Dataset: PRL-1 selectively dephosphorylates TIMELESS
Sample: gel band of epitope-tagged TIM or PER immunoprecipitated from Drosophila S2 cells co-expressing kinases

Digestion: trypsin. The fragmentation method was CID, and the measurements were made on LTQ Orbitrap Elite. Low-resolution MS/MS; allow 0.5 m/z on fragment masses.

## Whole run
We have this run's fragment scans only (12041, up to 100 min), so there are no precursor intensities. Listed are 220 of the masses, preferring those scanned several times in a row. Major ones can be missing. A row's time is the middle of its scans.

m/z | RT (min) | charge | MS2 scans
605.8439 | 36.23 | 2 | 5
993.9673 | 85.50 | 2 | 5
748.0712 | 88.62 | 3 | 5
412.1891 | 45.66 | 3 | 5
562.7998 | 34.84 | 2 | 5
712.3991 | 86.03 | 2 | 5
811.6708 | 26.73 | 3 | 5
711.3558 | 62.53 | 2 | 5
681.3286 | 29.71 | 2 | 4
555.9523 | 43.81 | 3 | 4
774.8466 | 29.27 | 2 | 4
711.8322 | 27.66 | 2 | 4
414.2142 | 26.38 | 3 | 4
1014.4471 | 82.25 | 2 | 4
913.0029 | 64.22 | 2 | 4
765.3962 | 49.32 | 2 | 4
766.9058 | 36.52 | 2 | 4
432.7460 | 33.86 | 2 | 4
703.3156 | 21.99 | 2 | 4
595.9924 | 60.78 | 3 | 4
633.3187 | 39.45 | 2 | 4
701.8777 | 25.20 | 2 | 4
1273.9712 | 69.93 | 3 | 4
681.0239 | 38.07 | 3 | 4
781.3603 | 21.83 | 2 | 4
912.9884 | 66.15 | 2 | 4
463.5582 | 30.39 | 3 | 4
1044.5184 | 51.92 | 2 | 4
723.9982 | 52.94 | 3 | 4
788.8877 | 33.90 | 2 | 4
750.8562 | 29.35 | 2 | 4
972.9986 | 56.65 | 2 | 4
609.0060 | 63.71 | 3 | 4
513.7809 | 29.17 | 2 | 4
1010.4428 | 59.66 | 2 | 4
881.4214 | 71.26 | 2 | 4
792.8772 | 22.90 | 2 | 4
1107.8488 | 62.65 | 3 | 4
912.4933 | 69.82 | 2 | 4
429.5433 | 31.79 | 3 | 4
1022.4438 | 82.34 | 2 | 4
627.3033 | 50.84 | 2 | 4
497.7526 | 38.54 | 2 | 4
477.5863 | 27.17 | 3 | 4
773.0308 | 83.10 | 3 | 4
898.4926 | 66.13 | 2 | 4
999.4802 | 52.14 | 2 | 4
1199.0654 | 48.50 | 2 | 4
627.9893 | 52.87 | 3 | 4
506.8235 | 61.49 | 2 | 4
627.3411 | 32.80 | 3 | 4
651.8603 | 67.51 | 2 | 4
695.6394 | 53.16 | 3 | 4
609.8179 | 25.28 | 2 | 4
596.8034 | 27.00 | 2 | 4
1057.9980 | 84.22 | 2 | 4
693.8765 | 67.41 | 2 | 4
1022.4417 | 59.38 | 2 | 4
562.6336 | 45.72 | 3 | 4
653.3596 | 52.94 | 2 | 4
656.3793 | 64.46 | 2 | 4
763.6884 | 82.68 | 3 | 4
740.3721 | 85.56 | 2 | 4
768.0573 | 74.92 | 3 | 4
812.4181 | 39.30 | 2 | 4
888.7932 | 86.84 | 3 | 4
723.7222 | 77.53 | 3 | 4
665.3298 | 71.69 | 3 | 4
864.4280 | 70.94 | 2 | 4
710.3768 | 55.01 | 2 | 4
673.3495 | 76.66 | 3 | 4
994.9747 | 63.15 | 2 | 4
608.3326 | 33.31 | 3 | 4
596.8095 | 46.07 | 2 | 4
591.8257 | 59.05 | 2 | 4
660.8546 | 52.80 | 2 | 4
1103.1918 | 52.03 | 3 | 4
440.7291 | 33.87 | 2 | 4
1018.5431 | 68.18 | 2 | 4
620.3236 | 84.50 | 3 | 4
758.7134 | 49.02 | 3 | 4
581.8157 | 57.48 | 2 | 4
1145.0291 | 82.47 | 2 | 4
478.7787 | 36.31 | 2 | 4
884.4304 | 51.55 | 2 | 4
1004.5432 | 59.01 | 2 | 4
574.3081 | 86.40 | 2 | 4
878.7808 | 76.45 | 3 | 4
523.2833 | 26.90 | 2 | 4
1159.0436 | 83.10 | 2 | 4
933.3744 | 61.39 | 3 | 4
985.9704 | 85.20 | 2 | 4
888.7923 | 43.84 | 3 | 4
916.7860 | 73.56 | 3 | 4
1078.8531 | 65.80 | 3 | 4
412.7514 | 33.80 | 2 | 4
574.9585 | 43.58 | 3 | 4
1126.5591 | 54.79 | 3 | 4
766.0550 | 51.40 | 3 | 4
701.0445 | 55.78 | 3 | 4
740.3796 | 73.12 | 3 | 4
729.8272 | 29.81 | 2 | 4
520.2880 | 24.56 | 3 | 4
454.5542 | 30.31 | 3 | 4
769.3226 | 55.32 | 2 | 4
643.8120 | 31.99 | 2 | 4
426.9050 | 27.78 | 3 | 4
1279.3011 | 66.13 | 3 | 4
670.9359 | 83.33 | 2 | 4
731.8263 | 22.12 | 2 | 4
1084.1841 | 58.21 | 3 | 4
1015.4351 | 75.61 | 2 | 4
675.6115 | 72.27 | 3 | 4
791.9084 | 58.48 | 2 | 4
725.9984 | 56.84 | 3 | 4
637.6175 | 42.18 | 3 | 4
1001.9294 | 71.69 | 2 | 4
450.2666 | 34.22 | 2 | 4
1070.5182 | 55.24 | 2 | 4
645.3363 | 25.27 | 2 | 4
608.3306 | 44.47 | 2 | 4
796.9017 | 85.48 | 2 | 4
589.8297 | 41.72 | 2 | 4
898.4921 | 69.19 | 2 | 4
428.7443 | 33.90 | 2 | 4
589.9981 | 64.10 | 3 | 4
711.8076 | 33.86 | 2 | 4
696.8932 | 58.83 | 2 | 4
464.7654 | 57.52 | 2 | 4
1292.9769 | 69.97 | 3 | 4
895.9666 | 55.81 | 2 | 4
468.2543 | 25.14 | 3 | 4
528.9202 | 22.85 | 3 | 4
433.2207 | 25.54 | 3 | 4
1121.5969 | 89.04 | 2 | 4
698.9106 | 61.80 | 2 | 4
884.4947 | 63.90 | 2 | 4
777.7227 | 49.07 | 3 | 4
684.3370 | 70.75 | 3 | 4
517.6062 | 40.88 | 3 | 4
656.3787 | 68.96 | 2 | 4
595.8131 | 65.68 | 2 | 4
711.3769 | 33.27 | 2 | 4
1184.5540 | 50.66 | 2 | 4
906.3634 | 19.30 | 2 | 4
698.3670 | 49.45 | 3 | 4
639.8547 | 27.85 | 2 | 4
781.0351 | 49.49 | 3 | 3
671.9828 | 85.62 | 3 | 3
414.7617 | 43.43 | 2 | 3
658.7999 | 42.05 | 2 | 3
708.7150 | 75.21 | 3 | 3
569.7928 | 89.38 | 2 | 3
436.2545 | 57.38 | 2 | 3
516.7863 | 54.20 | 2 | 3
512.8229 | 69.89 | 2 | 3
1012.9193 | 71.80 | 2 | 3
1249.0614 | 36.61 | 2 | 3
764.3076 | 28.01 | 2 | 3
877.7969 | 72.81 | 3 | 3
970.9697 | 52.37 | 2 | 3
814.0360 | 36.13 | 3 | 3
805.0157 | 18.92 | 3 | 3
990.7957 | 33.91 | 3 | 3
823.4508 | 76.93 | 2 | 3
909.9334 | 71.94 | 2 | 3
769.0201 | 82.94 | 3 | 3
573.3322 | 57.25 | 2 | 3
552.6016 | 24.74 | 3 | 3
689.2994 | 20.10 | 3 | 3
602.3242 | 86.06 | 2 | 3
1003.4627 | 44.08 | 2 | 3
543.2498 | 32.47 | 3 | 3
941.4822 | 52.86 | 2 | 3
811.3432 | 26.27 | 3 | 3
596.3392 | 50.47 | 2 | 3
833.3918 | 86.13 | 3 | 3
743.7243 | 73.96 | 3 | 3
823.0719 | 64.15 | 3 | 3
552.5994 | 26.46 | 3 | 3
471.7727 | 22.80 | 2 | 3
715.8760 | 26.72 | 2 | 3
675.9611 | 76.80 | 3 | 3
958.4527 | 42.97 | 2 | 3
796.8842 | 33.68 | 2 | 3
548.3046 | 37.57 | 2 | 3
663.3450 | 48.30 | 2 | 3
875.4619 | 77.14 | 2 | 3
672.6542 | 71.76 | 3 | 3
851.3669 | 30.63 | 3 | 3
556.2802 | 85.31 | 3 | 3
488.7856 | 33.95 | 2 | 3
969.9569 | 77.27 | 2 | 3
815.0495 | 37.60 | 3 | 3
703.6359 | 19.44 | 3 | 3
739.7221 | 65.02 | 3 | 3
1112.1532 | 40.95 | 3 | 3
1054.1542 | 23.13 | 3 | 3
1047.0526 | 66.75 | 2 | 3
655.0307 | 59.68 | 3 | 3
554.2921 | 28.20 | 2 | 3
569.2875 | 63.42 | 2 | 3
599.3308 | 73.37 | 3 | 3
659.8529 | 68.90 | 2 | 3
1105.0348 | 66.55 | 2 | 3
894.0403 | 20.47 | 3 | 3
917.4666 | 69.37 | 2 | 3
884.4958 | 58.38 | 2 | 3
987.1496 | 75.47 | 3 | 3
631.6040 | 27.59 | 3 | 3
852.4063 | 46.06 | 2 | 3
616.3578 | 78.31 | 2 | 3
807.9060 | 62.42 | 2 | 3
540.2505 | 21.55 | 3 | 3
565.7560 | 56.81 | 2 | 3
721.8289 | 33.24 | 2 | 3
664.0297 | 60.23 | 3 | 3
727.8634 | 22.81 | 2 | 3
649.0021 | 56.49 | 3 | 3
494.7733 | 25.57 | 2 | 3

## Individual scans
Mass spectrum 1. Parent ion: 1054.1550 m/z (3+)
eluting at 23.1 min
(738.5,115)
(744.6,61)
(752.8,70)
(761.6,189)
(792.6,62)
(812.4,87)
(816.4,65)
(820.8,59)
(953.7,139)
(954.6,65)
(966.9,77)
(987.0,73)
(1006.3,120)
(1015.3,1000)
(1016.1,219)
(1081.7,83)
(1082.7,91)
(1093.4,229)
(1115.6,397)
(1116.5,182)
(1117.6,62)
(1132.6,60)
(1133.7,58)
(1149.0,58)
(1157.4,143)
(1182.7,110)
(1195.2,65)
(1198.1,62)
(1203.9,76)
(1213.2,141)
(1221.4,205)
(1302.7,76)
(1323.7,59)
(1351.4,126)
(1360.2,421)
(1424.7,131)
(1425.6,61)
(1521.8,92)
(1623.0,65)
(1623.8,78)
Proposed peptides:
1. QGQEGGYQQRPPGQQPNQTQSQGQYQSR | 0.90
Peak labels: 738.5 = y(6) | 761.6 = y(13)^2 | 820.8 = b(15)^2 | 953.7 = y(8) | 954.6 = y(8) M+1 | 966.9 = y(17)^2 | 1015.3 = y(18)^2 | 1081.7 = y(9) | 1093.4 = y(19)^2 | 1115.6 = b(10)-17 | 1116.5 = b(10)-17 M+1 | 1132.6 = b(10) | 1157.4 = y(20)^2 | 1182.7 = y(10) | 1221.4 = y(21)^2 | 1302.7 = y(22)^2 | 1424.7 = y(12) | 1425.6 = y(12) M+1 | 1521.8 = y(13)

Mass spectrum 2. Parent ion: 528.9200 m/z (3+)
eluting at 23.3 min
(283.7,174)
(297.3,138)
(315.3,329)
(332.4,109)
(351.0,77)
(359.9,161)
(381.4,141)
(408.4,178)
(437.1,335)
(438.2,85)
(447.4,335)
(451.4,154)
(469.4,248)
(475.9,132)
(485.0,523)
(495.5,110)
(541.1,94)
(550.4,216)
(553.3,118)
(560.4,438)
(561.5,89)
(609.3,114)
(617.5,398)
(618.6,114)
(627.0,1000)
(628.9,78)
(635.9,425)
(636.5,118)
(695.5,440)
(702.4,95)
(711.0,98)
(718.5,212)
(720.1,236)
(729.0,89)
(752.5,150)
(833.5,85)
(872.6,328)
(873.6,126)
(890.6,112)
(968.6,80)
Proposed peptides:
1. KGEPGPEGDTGLDGQK | 0.99
Peak labels: 297.3 = b(3)-18 | 315.3 = b(3) | 332.4 = y(3) | 351.0 = y(7)-18^2 | 359.9 = y(7)^2 | 408.4 = y(8)-18^2 | 447.4 = y(4) | 451.4 = b(5)-18 | 469.4 = b(5) | 475.9 = b(10)-18^2 | 485.0 = b(10)^2 | 560.4 = y(5) | 561.5 = y(5) M+1 | 617.5 = y(6) | 618.6 = y(6) M+1 | 627.0 = y(13)-18^2 or b(13)^2 | 635.9 = y(13)^2 | 695.5 = b(7) | 711.0 = b(15)-18^2 | 718.5 = y(7) | 720.1 = b(15)^2 or y(15)-18^2 | 729.0 = y(15)^2 | 752.5 = b(8) | 833.5 = y(8) | 890.6 = y(9) | 968.6 = b(10)

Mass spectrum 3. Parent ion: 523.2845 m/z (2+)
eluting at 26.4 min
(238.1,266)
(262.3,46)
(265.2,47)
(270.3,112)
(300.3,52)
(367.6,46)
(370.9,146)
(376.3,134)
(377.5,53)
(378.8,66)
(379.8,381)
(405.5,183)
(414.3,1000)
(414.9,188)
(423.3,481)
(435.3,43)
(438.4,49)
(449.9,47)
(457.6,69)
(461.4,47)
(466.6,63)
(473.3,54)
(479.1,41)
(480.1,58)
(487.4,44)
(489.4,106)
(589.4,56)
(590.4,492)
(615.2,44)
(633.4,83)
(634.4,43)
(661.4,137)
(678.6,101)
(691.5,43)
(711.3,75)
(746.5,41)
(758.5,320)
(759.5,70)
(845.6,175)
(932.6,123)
Proposed peptides:
1. LSSPATLNSR | 0.99
Peak labels: 262.3 = y(2) | 270.3 = b(3)-18 | 370.9 = y(7)-18^2 | 376.3 = y(3) | 379.8 = y(7)^2 | 414.3 = y(8)-18^2 | 423.3 = y(8)^2 | 438.4 = b(5)-18 | 489.4 = y(4) | 590.4 = y(5) | 661.4 = y(6) | 758.5 = y(7) | 759.5 = y(7) M+1 | 845.6 = y(8) | 932.6 = y(9)

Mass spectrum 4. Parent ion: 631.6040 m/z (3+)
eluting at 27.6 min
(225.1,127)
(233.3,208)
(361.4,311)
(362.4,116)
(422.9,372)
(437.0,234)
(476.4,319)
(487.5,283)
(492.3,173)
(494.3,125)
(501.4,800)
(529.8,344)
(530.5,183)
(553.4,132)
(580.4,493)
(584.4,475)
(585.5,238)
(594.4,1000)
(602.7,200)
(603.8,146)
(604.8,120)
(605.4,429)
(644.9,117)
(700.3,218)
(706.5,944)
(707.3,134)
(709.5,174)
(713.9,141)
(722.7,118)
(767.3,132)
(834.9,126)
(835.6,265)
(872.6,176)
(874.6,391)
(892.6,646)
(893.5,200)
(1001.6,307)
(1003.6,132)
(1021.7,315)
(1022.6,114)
Proposed peptides:
1. SHSHYPYEGETEDSVR | 0.99
Peak labels: 225.1 = b(2) or b(4)^2 | 361.4 = y(3) | 437.0 = b(7)^2 | 476.4 = y(4) | 501.4 = b(8)^2 | 529.8 = b(9)^2 | 594.4 = b(10)^2 or b(5)-18 | 605.4 = y(5) | 644.9 = b(11)^2 | 706.5 = y(6) | 709.5 = b(6) or b(12)^2 | 713.9 = y(12)-18^2 | 767.3 = b(13)^2 | 834.9 = y(14)^2 | 835.6 = y(7) | 872.6 = b(7) | 892.6 = y(8) | 893.5 = y(8) M+1 | 1001.6 = b(8) | 1003.6 = y(9)-18 | 1021.7 = y(9) | 1022.6 = y(9) M+1

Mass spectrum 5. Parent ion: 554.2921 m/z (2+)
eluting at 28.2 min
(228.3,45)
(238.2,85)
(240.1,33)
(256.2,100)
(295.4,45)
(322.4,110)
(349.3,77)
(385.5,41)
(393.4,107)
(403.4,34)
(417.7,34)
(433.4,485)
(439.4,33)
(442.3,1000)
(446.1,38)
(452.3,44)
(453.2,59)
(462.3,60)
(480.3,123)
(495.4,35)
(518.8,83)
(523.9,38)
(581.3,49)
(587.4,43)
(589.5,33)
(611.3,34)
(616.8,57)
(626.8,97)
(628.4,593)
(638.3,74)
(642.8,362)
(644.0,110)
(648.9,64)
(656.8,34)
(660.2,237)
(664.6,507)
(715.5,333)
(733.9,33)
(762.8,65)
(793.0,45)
Proposed peptides:
1. (pyro)-QLPASPQQQK | 0.98
Peak labels: 322.4 = b(3) | 393.4 = b(4) | 403.4 = y(3) | 433.4 = y(8)-18^2 | 442.3 = y(8)^2 | 452.3 = a(5) | 462.3 = b(5)-18 | 480.3 = b(5) | 611.3 = y(5)-17 | 628.4 = y(5) | 715.5 = y(6)

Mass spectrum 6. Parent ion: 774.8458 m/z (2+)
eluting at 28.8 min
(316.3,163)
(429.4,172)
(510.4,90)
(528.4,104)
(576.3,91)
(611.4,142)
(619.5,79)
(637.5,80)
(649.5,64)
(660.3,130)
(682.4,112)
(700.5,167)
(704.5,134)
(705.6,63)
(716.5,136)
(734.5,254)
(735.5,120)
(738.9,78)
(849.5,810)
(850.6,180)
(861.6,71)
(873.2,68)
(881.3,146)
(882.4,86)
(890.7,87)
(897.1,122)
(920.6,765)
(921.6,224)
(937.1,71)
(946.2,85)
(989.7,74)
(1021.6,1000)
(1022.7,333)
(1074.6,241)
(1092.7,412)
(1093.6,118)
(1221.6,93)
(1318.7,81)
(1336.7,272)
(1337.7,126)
Proposed peptides:
1. VLDEATADDDEVEK | 0.99
Peak labels: 429.4 = a(4) | 510.4 = b(5)-18 | 528.4 = b(5) | 611.4 = b(6)-18 | 619.5 = y(5) | 682.4 = b(7)-18 | 700.5 = b(7) | 716.5 = y(6)-18 or y(13)-18^2 | 734.5 = y(6) | 735.5 = y(6) M+1 | 849.5 = y(7) | 850.6 = y(7) M+1 | 920.6 = y(8) | 921.6 = y(8) M+1 | 1021.6 = y(9) | 1022.7 = y(9) M+1 | 1074.6 = y(10)-18 | 1092.7 = y(10) | 1093.6 = y(10) M+1 | 1221.6 = y(11) | 1318.7 = y(12)-18 | 1336.7 = y(12) | 1337.7 = y(12) M+1

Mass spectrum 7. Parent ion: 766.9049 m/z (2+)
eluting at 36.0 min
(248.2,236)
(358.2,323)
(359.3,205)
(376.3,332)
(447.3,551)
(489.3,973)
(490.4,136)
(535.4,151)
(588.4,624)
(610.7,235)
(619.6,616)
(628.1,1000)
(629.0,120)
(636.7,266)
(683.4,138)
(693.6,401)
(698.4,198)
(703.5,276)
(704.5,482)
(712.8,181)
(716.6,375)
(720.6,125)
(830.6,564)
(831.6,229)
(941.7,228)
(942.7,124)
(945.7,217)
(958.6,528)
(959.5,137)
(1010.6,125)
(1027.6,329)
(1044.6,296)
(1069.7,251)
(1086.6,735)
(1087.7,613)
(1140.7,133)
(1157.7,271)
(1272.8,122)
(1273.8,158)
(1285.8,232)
Proposed peptides:
1. FLE(cam)QQNQVLQTK | 0.90
Peak labels: 248.2 = y(2) | 376.3 = y(3) | 447.3 = b(3) | 489.3 = y(4) | 490.4 = y(4) M+1 | 588.4 = y(5) | 693.6 = y(11)^2 | 698.4 = y(6)-18 | 703.5 = b(5) | 716.6 = y(6) | 830.6 = y(7) | 831.6 = y(7) M+1 | 945.7 = b(7) | 958.6 = y(8) | 959.5 = y(8) M+1 | 1027.6 = b(8)-17 | 1044.6 = b(8) | 1069.7 = y(9)-17 | 1086.6 = y(9) | 1087.7 = y(9) M+1 | 1140.7 = b(9)-17 | 1157.7 = b(9) | 1272.8 = y(10) | 1285.8 = b(10)

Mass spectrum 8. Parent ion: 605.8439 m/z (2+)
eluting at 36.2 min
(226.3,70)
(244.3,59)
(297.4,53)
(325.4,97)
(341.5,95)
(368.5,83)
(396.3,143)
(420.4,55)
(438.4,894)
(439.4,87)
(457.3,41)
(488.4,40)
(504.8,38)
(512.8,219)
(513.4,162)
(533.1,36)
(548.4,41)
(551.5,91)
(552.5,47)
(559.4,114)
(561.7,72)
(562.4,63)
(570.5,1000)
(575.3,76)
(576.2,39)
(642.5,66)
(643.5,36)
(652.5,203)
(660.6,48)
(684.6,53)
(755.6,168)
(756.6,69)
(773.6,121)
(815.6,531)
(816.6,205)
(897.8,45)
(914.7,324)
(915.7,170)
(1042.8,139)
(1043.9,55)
Proposed peptides:
1. APQVYTIPPPK | 0.99
Peak labels: 226.3 = y(2)-18 | 244.3 = y(2) | 297.4 = b(3) | 341.5 = y(3) | 368.5 = a(4) | 396.3 = b(4) | 420.4 = y(4)-18 | 438.4 = y(4) | 439.4 = y(4) M+1 | 551.5 = y(5) | 559.4 = b(5) | 570.5 = y(10)^2 | 642.5 = b(6)-18 | 652.5 = y(6) | 660.6 = b(6) | 755.6 = b(7)-18 | 773.6 = b(7) | 815.6 = y(7) | 816.6 = y(7) M+1 | 914.7 = y(8) | 915.7 = y(8) M+1 | 1042.8 = y(9) | 1043.9 = y(9) M+1

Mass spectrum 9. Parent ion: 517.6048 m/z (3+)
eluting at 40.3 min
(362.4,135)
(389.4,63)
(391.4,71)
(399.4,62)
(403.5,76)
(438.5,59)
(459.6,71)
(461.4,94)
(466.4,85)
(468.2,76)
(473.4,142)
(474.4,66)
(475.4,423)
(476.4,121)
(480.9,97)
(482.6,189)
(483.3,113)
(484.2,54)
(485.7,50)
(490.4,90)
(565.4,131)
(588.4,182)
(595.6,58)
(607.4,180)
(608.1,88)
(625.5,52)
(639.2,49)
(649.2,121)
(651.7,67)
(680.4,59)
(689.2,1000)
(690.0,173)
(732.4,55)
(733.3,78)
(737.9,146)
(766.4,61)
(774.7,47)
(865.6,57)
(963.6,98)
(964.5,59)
Proposed peptides:
1. SSYKVPDE(cam)ILSQK | 0.70
2. SSYKVPD(cam)EILSQK | 0.20
The site of the modification is ambiguous.
Peak labels (best match): 362.4 = y(3) | 389.4 = b(7)^2 | 466.4 = b(4) | 473.4 = b(8)-18^2 | 475.4 = y(4) | 476.4 = y(4) M+1 | 482.6 = b(8)^2 | 565.4 = b(5) | 588.4 = y(5) | 595.6 = b(10)^2 | 607.4 = y(10)^2 | 639.2 = b(11)^2 | 689.2 = y(11)^2 | 732.4 = y(12)^2 | 774.7 = y(6) | 963.6 = b(8) | 964.5 = b(8) M+1

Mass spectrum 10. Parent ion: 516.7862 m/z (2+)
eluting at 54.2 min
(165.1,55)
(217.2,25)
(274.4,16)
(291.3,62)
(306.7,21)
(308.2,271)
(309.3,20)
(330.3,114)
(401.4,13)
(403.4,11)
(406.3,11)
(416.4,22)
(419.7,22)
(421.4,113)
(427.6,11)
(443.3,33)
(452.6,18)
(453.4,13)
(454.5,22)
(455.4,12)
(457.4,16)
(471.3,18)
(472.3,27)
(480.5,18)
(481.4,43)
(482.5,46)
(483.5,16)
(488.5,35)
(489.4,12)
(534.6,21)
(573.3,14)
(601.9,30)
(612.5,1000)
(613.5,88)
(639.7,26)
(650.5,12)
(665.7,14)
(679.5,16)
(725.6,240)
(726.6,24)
Proposed peptides:
1. FC(cam)IPVLQR | 0.98
Peak labels: 306.7 = y(5)^2 | 308.2 = b(2) | 416.4 = y(3) | 421.4 = b(3) | 443.3 = y(7)^2 | 612.5 = y(5) | 613.5 = y(5) M+1 | 725.6 = y(6) | 726.6 = y(6) M+1

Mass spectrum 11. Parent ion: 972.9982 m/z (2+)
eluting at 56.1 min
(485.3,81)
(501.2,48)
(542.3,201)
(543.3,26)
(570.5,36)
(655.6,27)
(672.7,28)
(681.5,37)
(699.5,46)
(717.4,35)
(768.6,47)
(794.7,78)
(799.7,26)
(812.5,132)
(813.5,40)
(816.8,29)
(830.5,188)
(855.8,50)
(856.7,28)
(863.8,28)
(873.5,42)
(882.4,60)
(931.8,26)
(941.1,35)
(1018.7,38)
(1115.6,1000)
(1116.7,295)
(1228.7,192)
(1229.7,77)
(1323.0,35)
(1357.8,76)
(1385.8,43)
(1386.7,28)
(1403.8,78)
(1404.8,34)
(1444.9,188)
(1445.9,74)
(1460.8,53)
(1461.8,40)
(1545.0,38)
Proposed peptides:
1. GDTGAVSELPYSLIGPP(ox)GAK | 0.65
Peak labels: 485.3 = y(5) | 501.2 = b(6) | 542.3 = y(6) | 543.3 = y(6) M+1 | 655.6 = y(7) | 717.4 = b(8) | 768.6 = y(8) | 812.5 = b(9)-18 | 813.5 = b(9)-18 M+1 | 830.5 = b(9) | 1018.7 = y(10) | 1115.6 = y(11) | 1116.7 = y(11) M+1 | 1228.7 = y(12) | 1229.7 = y(12) M+1 | 1357.8 = y(13) | 1385.8 = b(14)-18 | 1386.7 = b(14)-18 M+1 | 1403.8 = b(14) | 1404.8 = b(14) M+1 | 1444.9 = y(14) | 1445.9 = y(14) M+1 | 1460.8 = b(15) | 1461.8 = b(15) M+1

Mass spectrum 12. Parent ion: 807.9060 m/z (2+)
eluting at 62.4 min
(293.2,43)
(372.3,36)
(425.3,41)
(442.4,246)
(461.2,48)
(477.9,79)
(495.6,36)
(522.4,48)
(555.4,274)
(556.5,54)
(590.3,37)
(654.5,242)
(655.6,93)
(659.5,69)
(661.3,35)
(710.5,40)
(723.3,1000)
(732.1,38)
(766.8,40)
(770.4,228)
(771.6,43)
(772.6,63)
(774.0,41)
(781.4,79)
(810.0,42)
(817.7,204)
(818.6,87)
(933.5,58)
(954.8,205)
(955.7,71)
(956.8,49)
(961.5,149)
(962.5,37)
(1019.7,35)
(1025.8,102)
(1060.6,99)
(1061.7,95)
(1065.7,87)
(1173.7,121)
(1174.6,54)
Proposed peptides:
1. (pyro)-QWYEAHYVLPLGR | 0.99
Peak labels: 425.3 = y(4)-17 | 442.4 = y(4) | 461.2 = b(3) | 477.9 = y(8)^2 | 555.4 = y(5) | 556.5 = y(5) M+1 | 590.3 = b(4) | 654.5 = y(6) | 655.6 = y(6) M+1 | 659.5 = y(11)^2 | 661.3 = b(5) | 770.4 = a(6) | 781.4 = b(6)-17 | 817.7 = y(7) | 818.6 = y(7) M+1 | 933.5 = a(7) | 954.8 = y(8) | 955.7 = y(8) M+1 | 961.5 = b(7) | 962.5 = b(7) M+1 | 1025.8 = y(9) | 1060.6 = b(8) | 1173.7 = b(9) | 1174.6 = b(9) M+1

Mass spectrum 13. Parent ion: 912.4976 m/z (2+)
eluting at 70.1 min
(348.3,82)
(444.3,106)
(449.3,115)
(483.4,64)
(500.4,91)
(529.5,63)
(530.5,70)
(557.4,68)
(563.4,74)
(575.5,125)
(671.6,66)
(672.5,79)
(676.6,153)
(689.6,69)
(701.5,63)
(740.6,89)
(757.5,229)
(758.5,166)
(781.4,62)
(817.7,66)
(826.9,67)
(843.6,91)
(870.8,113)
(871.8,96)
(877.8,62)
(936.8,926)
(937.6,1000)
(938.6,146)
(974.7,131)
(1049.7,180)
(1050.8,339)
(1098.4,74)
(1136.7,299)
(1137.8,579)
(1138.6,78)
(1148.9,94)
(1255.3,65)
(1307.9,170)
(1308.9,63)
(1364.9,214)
Proposed peptides:
1. SFIIGGISLPYINSNTK | 0.99
Peak labels: 348.3 = b(3) | 449.3 = y(4) | 500.4 = b(5)-18 | 557.4 = b(6)-18 | 563.4 = y(5) | 575.5 = b(6) | 676.6 = y(6) | 757.5 = b(8)-18 | 870.8 = b(9)-18 | 936.8 = y(8) | 1049.7 = y(9) | 1136.7 = y(10) | 1148.9 = b(11)

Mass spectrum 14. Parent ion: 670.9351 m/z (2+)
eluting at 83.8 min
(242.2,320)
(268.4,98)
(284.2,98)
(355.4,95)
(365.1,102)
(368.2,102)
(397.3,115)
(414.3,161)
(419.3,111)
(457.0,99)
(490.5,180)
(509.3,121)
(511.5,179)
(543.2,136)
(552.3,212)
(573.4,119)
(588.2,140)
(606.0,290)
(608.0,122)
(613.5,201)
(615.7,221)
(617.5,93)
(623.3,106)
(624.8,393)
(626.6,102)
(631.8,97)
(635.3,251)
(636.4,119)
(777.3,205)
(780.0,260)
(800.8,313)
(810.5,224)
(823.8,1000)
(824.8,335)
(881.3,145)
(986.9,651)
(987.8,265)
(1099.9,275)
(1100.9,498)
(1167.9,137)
Proposed peptides:
1. LQIYPIVLLLR | 0.99
Peak labels: 242.2 = b(2) | 355.4 = b(3) | 490.5 = a(4) | 613.5 = y(5) | 615.7 = b(5) | 823.8 = y(7) | 824.8 = y(7) M+1 | 986.9 = y(8) | 987.8 = y(8) M+1 | 1099.9 = y(9)

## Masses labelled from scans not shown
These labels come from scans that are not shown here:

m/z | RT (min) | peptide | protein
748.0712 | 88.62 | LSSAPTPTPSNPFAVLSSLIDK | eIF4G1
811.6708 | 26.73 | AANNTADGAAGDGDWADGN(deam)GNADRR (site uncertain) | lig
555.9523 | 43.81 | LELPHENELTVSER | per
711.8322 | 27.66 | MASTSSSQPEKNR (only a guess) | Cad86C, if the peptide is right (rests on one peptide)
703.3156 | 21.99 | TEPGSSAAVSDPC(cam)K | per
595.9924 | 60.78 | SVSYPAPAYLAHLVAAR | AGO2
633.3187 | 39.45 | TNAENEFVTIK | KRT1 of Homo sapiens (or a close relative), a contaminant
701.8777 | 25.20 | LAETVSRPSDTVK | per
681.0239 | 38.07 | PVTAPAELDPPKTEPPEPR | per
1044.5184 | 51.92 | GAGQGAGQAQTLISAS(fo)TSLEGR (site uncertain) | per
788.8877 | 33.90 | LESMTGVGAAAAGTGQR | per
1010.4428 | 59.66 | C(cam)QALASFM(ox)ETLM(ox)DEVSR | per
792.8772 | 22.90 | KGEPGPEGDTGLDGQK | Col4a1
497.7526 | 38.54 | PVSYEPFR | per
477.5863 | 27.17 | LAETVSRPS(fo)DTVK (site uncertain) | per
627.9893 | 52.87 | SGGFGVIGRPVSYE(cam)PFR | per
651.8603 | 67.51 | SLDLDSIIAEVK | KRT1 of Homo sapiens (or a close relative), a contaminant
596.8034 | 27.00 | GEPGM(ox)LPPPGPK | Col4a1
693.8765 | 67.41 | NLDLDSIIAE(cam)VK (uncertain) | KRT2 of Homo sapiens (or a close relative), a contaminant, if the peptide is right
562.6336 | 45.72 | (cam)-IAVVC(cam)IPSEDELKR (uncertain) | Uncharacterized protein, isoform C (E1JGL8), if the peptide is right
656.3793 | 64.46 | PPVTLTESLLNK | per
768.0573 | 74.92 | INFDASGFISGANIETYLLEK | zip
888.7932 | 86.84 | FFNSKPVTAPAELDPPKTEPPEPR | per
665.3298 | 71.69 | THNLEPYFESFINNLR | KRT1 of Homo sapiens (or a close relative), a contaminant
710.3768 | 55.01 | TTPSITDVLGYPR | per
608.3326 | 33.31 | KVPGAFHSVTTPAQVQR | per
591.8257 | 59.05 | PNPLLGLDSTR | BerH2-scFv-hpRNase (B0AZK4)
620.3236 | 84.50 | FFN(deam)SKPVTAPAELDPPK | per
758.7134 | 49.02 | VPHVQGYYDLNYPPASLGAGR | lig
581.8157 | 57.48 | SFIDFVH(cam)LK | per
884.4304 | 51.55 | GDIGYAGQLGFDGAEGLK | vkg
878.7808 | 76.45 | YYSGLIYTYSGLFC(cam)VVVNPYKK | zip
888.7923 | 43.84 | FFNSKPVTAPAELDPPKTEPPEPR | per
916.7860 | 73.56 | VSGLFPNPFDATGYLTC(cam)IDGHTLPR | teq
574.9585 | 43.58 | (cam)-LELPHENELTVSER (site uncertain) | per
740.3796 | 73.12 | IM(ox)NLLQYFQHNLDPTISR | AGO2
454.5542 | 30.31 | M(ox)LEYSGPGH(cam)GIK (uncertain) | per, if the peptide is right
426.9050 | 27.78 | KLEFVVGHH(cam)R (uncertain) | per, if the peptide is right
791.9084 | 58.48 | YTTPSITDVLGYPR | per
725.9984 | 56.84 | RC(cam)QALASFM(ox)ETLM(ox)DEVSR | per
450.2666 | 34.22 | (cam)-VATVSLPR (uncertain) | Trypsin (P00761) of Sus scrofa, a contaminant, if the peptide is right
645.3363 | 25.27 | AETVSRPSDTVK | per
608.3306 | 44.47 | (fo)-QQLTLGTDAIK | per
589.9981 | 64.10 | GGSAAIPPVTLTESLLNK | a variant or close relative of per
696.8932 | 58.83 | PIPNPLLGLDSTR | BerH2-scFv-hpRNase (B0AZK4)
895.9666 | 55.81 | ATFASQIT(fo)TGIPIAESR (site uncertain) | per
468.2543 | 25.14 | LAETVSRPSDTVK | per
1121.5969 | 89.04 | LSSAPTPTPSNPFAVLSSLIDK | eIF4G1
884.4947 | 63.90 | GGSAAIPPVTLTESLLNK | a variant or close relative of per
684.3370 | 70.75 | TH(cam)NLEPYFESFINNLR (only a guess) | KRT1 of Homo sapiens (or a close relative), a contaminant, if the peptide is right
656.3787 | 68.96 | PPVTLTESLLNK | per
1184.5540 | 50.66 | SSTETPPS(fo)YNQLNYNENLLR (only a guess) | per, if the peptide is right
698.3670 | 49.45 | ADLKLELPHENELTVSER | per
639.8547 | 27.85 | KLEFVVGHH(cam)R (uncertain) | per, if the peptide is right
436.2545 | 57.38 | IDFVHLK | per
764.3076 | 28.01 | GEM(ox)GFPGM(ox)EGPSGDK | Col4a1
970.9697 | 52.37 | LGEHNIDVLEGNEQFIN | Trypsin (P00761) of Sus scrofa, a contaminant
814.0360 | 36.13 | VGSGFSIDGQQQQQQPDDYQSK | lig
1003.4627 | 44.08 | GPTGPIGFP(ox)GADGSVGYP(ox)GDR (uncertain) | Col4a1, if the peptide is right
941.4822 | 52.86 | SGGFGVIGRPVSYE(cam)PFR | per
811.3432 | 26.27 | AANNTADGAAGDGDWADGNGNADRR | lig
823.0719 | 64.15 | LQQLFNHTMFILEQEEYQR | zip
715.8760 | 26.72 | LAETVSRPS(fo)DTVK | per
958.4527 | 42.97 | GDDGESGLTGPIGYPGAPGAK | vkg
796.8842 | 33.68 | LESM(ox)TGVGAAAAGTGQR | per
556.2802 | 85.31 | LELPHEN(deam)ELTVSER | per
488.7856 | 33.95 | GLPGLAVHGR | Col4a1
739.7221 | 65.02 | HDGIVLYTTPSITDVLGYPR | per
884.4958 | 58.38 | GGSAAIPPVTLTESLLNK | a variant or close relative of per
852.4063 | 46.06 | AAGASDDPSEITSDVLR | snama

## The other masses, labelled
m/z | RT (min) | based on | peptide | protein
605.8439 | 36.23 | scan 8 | APQVYTIPPPK | -
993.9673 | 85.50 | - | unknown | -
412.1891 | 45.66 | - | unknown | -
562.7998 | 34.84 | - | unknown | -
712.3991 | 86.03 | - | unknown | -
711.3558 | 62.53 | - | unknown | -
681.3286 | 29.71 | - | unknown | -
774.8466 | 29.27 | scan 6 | VLDEATADDDEVEK | Uncharacterized protein, isoform C (E1JGL8)
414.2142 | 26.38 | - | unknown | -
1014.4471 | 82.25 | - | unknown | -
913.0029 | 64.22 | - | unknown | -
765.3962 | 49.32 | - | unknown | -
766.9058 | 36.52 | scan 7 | FLE(cam)QQNQVLQTK | KRT1 of Homo sapiens (or a close relative), a contaminant
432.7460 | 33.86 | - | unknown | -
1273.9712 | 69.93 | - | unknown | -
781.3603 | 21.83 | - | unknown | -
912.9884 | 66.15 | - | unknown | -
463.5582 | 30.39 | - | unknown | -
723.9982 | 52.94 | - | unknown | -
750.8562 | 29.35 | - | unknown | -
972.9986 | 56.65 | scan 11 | GDTGAVSELPYSLIGPP(ox)GAK (uncertain) | vkg, if the peptide is right
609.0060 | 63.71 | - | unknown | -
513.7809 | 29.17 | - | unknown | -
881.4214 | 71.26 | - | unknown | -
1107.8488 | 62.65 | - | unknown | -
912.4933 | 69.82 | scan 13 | SFIIGGISLPYINSNTK | IP16222p1 (G4LU74)
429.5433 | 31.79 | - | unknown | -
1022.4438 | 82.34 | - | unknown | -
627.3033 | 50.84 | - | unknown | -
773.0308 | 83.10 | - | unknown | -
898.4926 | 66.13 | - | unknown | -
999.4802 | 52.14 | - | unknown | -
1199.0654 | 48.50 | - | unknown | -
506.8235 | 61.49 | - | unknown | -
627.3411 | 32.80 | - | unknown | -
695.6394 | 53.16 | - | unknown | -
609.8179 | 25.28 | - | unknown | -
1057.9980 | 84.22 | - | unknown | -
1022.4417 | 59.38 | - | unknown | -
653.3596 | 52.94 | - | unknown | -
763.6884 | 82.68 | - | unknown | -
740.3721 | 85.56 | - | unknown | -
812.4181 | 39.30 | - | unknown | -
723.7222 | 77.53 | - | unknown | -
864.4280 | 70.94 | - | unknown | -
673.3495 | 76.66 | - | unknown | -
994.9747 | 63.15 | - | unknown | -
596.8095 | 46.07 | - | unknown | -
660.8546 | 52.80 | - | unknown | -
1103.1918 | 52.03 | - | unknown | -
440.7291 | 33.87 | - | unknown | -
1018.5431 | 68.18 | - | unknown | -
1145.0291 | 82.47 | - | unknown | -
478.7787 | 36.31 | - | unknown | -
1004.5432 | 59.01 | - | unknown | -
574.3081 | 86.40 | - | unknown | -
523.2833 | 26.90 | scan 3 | LSSPATLNSR | Trypsin (P00761) of Sus scrofa, a contaminant
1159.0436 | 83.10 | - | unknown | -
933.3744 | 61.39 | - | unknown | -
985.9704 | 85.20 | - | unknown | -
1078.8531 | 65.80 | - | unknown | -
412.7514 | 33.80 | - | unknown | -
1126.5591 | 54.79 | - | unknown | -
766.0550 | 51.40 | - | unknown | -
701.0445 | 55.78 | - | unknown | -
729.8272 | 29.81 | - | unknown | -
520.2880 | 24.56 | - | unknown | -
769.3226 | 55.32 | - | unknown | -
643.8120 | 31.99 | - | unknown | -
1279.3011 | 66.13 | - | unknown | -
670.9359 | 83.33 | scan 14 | LQIYPIVLLLR | Dlg5
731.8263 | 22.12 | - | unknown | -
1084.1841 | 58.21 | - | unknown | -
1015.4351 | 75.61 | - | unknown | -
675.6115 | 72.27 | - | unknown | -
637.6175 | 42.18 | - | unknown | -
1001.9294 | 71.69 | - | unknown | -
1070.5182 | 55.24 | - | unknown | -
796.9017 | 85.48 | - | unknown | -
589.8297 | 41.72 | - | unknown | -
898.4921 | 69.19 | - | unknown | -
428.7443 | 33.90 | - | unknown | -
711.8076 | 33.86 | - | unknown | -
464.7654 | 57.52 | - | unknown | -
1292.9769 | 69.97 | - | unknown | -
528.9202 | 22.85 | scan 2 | KGEPGPEGDTGLDGQK | Col4a1
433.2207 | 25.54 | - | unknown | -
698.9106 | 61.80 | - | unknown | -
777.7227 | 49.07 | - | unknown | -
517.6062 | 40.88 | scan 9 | SSYKVPDE(cam)ILSQK (site uncertain) | per
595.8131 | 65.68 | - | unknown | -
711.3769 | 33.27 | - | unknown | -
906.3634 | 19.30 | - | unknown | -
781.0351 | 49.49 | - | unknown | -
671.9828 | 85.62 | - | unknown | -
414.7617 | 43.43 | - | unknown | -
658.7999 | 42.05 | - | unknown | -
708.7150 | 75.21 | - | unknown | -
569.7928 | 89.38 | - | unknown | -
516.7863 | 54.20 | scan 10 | FC(cam)IPVLQR | eIF4G1
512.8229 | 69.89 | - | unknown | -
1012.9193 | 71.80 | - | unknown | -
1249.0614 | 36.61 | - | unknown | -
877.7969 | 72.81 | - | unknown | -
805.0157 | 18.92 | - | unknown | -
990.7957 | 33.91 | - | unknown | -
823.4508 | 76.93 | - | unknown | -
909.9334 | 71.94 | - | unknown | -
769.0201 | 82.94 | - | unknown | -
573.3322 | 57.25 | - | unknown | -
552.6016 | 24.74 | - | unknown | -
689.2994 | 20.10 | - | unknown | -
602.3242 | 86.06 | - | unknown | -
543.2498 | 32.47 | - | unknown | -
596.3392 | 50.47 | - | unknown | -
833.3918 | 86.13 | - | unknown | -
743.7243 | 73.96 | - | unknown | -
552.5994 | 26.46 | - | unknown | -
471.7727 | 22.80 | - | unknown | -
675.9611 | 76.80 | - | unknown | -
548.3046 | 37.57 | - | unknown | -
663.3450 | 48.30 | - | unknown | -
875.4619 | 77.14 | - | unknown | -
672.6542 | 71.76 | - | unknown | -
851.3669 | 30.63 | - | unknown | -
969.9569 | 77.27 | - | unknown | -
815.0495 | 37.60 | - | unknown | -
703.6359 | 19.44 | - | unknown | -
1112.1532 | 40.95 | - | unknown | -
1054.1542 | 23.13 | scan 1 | QGQEGGYQQRPPGQQPNQTQSQGQYQSR | AGO2
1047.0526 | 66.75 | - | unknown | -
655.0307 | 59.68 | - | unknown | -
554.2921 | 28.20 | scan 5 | (pyro)-QLPASPQQQK | nocte
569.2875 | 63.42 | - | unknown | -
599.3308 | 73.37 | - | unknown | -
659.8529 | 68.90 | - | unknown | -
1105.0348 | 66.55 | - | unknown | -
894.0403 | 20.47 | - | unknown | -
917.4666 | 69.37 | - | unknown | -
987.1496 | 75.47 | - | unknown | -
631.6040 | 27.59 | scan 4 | SHSHYPYEGETEDSVR | Sec16
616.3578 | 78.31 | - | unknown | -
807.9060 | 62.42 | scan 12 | (pyro)-QWYEAHYVLPLGR | RpS8
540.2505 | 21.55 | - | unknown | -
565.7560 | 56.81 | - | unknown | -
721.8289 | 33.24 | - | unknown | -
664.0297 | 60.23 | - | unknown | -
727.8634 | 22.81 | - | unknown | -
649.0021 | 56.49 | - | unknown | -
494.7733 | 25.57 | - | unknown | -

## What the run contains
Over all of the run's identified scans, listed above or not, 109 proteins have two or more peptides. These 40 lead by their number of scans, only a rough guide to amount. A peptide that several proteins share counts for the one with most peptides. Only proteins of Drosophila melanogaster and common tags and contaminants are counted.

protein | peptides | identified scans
Period circadian protein (per, P07663) | 137 | 605
Collagen alpha-1(IV) chain (Col4a1, P08120) | 65 | 166
Uncharacterized protein, isoform C (Dmel\CG30122, E1JGL8) | 44 | 163
Keratin, type II cytoskeletal 1 (KRT1, P04264, Homo sapiens), a common contaminant | 38 | 147
Viking, isoform A (vkg, Q9VMV5) | 57 | 146
Protein lingerer (lig, Q86S05) | 23 | 94
Protein argonaute-2 (AGO2, Q9VUQ5) | 41 | 93
LP18708p (nocte, Q9W2U7) | 37 | 89
Eukaryotic translation initiation factor 4G1, isoform B (eIF4G1, A8DZ29) | 46 | 84
Keratin, type I cytoskeletal 10 (KRT10, P13645, Homo sapiens), a common contaminant | 31 | 81
Protein Gawky (gw, Q8SY33) | 30 | 68
SD02860p (teq, Q960G6) | 36 | 67
YLP motif-containing protein 1 (ZAP3, M9NGY4) | 32 | 66
U5 small nuclear ribonucleoprotein 200 kDa helicase (Brr2, Q9VUV9) | 35 | 61
Myosin heavy chain, non-muscle (zip, Q99323) | 26 | 61
Keratin, type I cytoskeletal 9 (KRT9, P35527, Homo sapiens), a common contaminant | 21 | 59
Pre-mRNA-processing-splicing factor 8 (Prp8, A1Z8U0) | 31 | 57
Discs large 5, isoform A (Dlg5, Q9VKG8) | 29 | 57
Trypsin (P00761, Sus scrofa), a common contaminant | 20 | 55
Uncharacterized protein CG7065 (CG7065, Q7YZA2) | 25 | 52
Secretory 16, isoform J (Sec16, X2JEY9) | 24 | 52
Keratin, type II cytoskeletal 2 epidermal (KRT2, P35908, Homo sapiens), a common contaminant | 21 | 52
Kismet, isoform C (kis, B7Z002) | 28 | 49
histone acetyltransferase (nej, M9MS40) | 25 | 48
Protein lava lamp (lva, Q8MSS1) | 27 | 44
ATP-dependent helicase brm (brm, P25439) | 20 | 38
Clathrin heavy chain (Chc, P29742) | 19 | 36
Splicing factor 3B subunit 1 (Sf3b1, Q9VPR5) | 18 | 33
Methylcytosine dioxygenase TET (Tet, M9NEY8) | 14 | 30
ubiquitinyl hydrolase 1 (Usp10, Q9W0L7) | 13 | 26
Ataxin-2 homolog (Atx2, Q8SWR8) | 10 | 25
La-related protein 1 (larp, Q9VAW5) | 15 | 24
La-related protein Larp4B (Larp4B, Q9I7T7) | 13 | 24
Beta-galactosidase (lacZ, P00722, Escherichia coli) | 12 | 24
Keratin, type II cytoskeletal 5 (KRT5, P13647, Homo sapiens), a common contaminant | 11 | 24
Dosage compensation regulator mle (mle, P24785) | 13 | 23
LD23647p (Dmel\CG5787, Q9VK59) | 13 | 23
Brahma associated protein 155 kDa (mor, Q9VF03) | 11 | 23
Something that sticks like glue, isoform A (snama, Q9XZ21) | 11 | 21
Polychaetoid, isoform O (pyd, A0A0B4K6Y7) | 11 | 20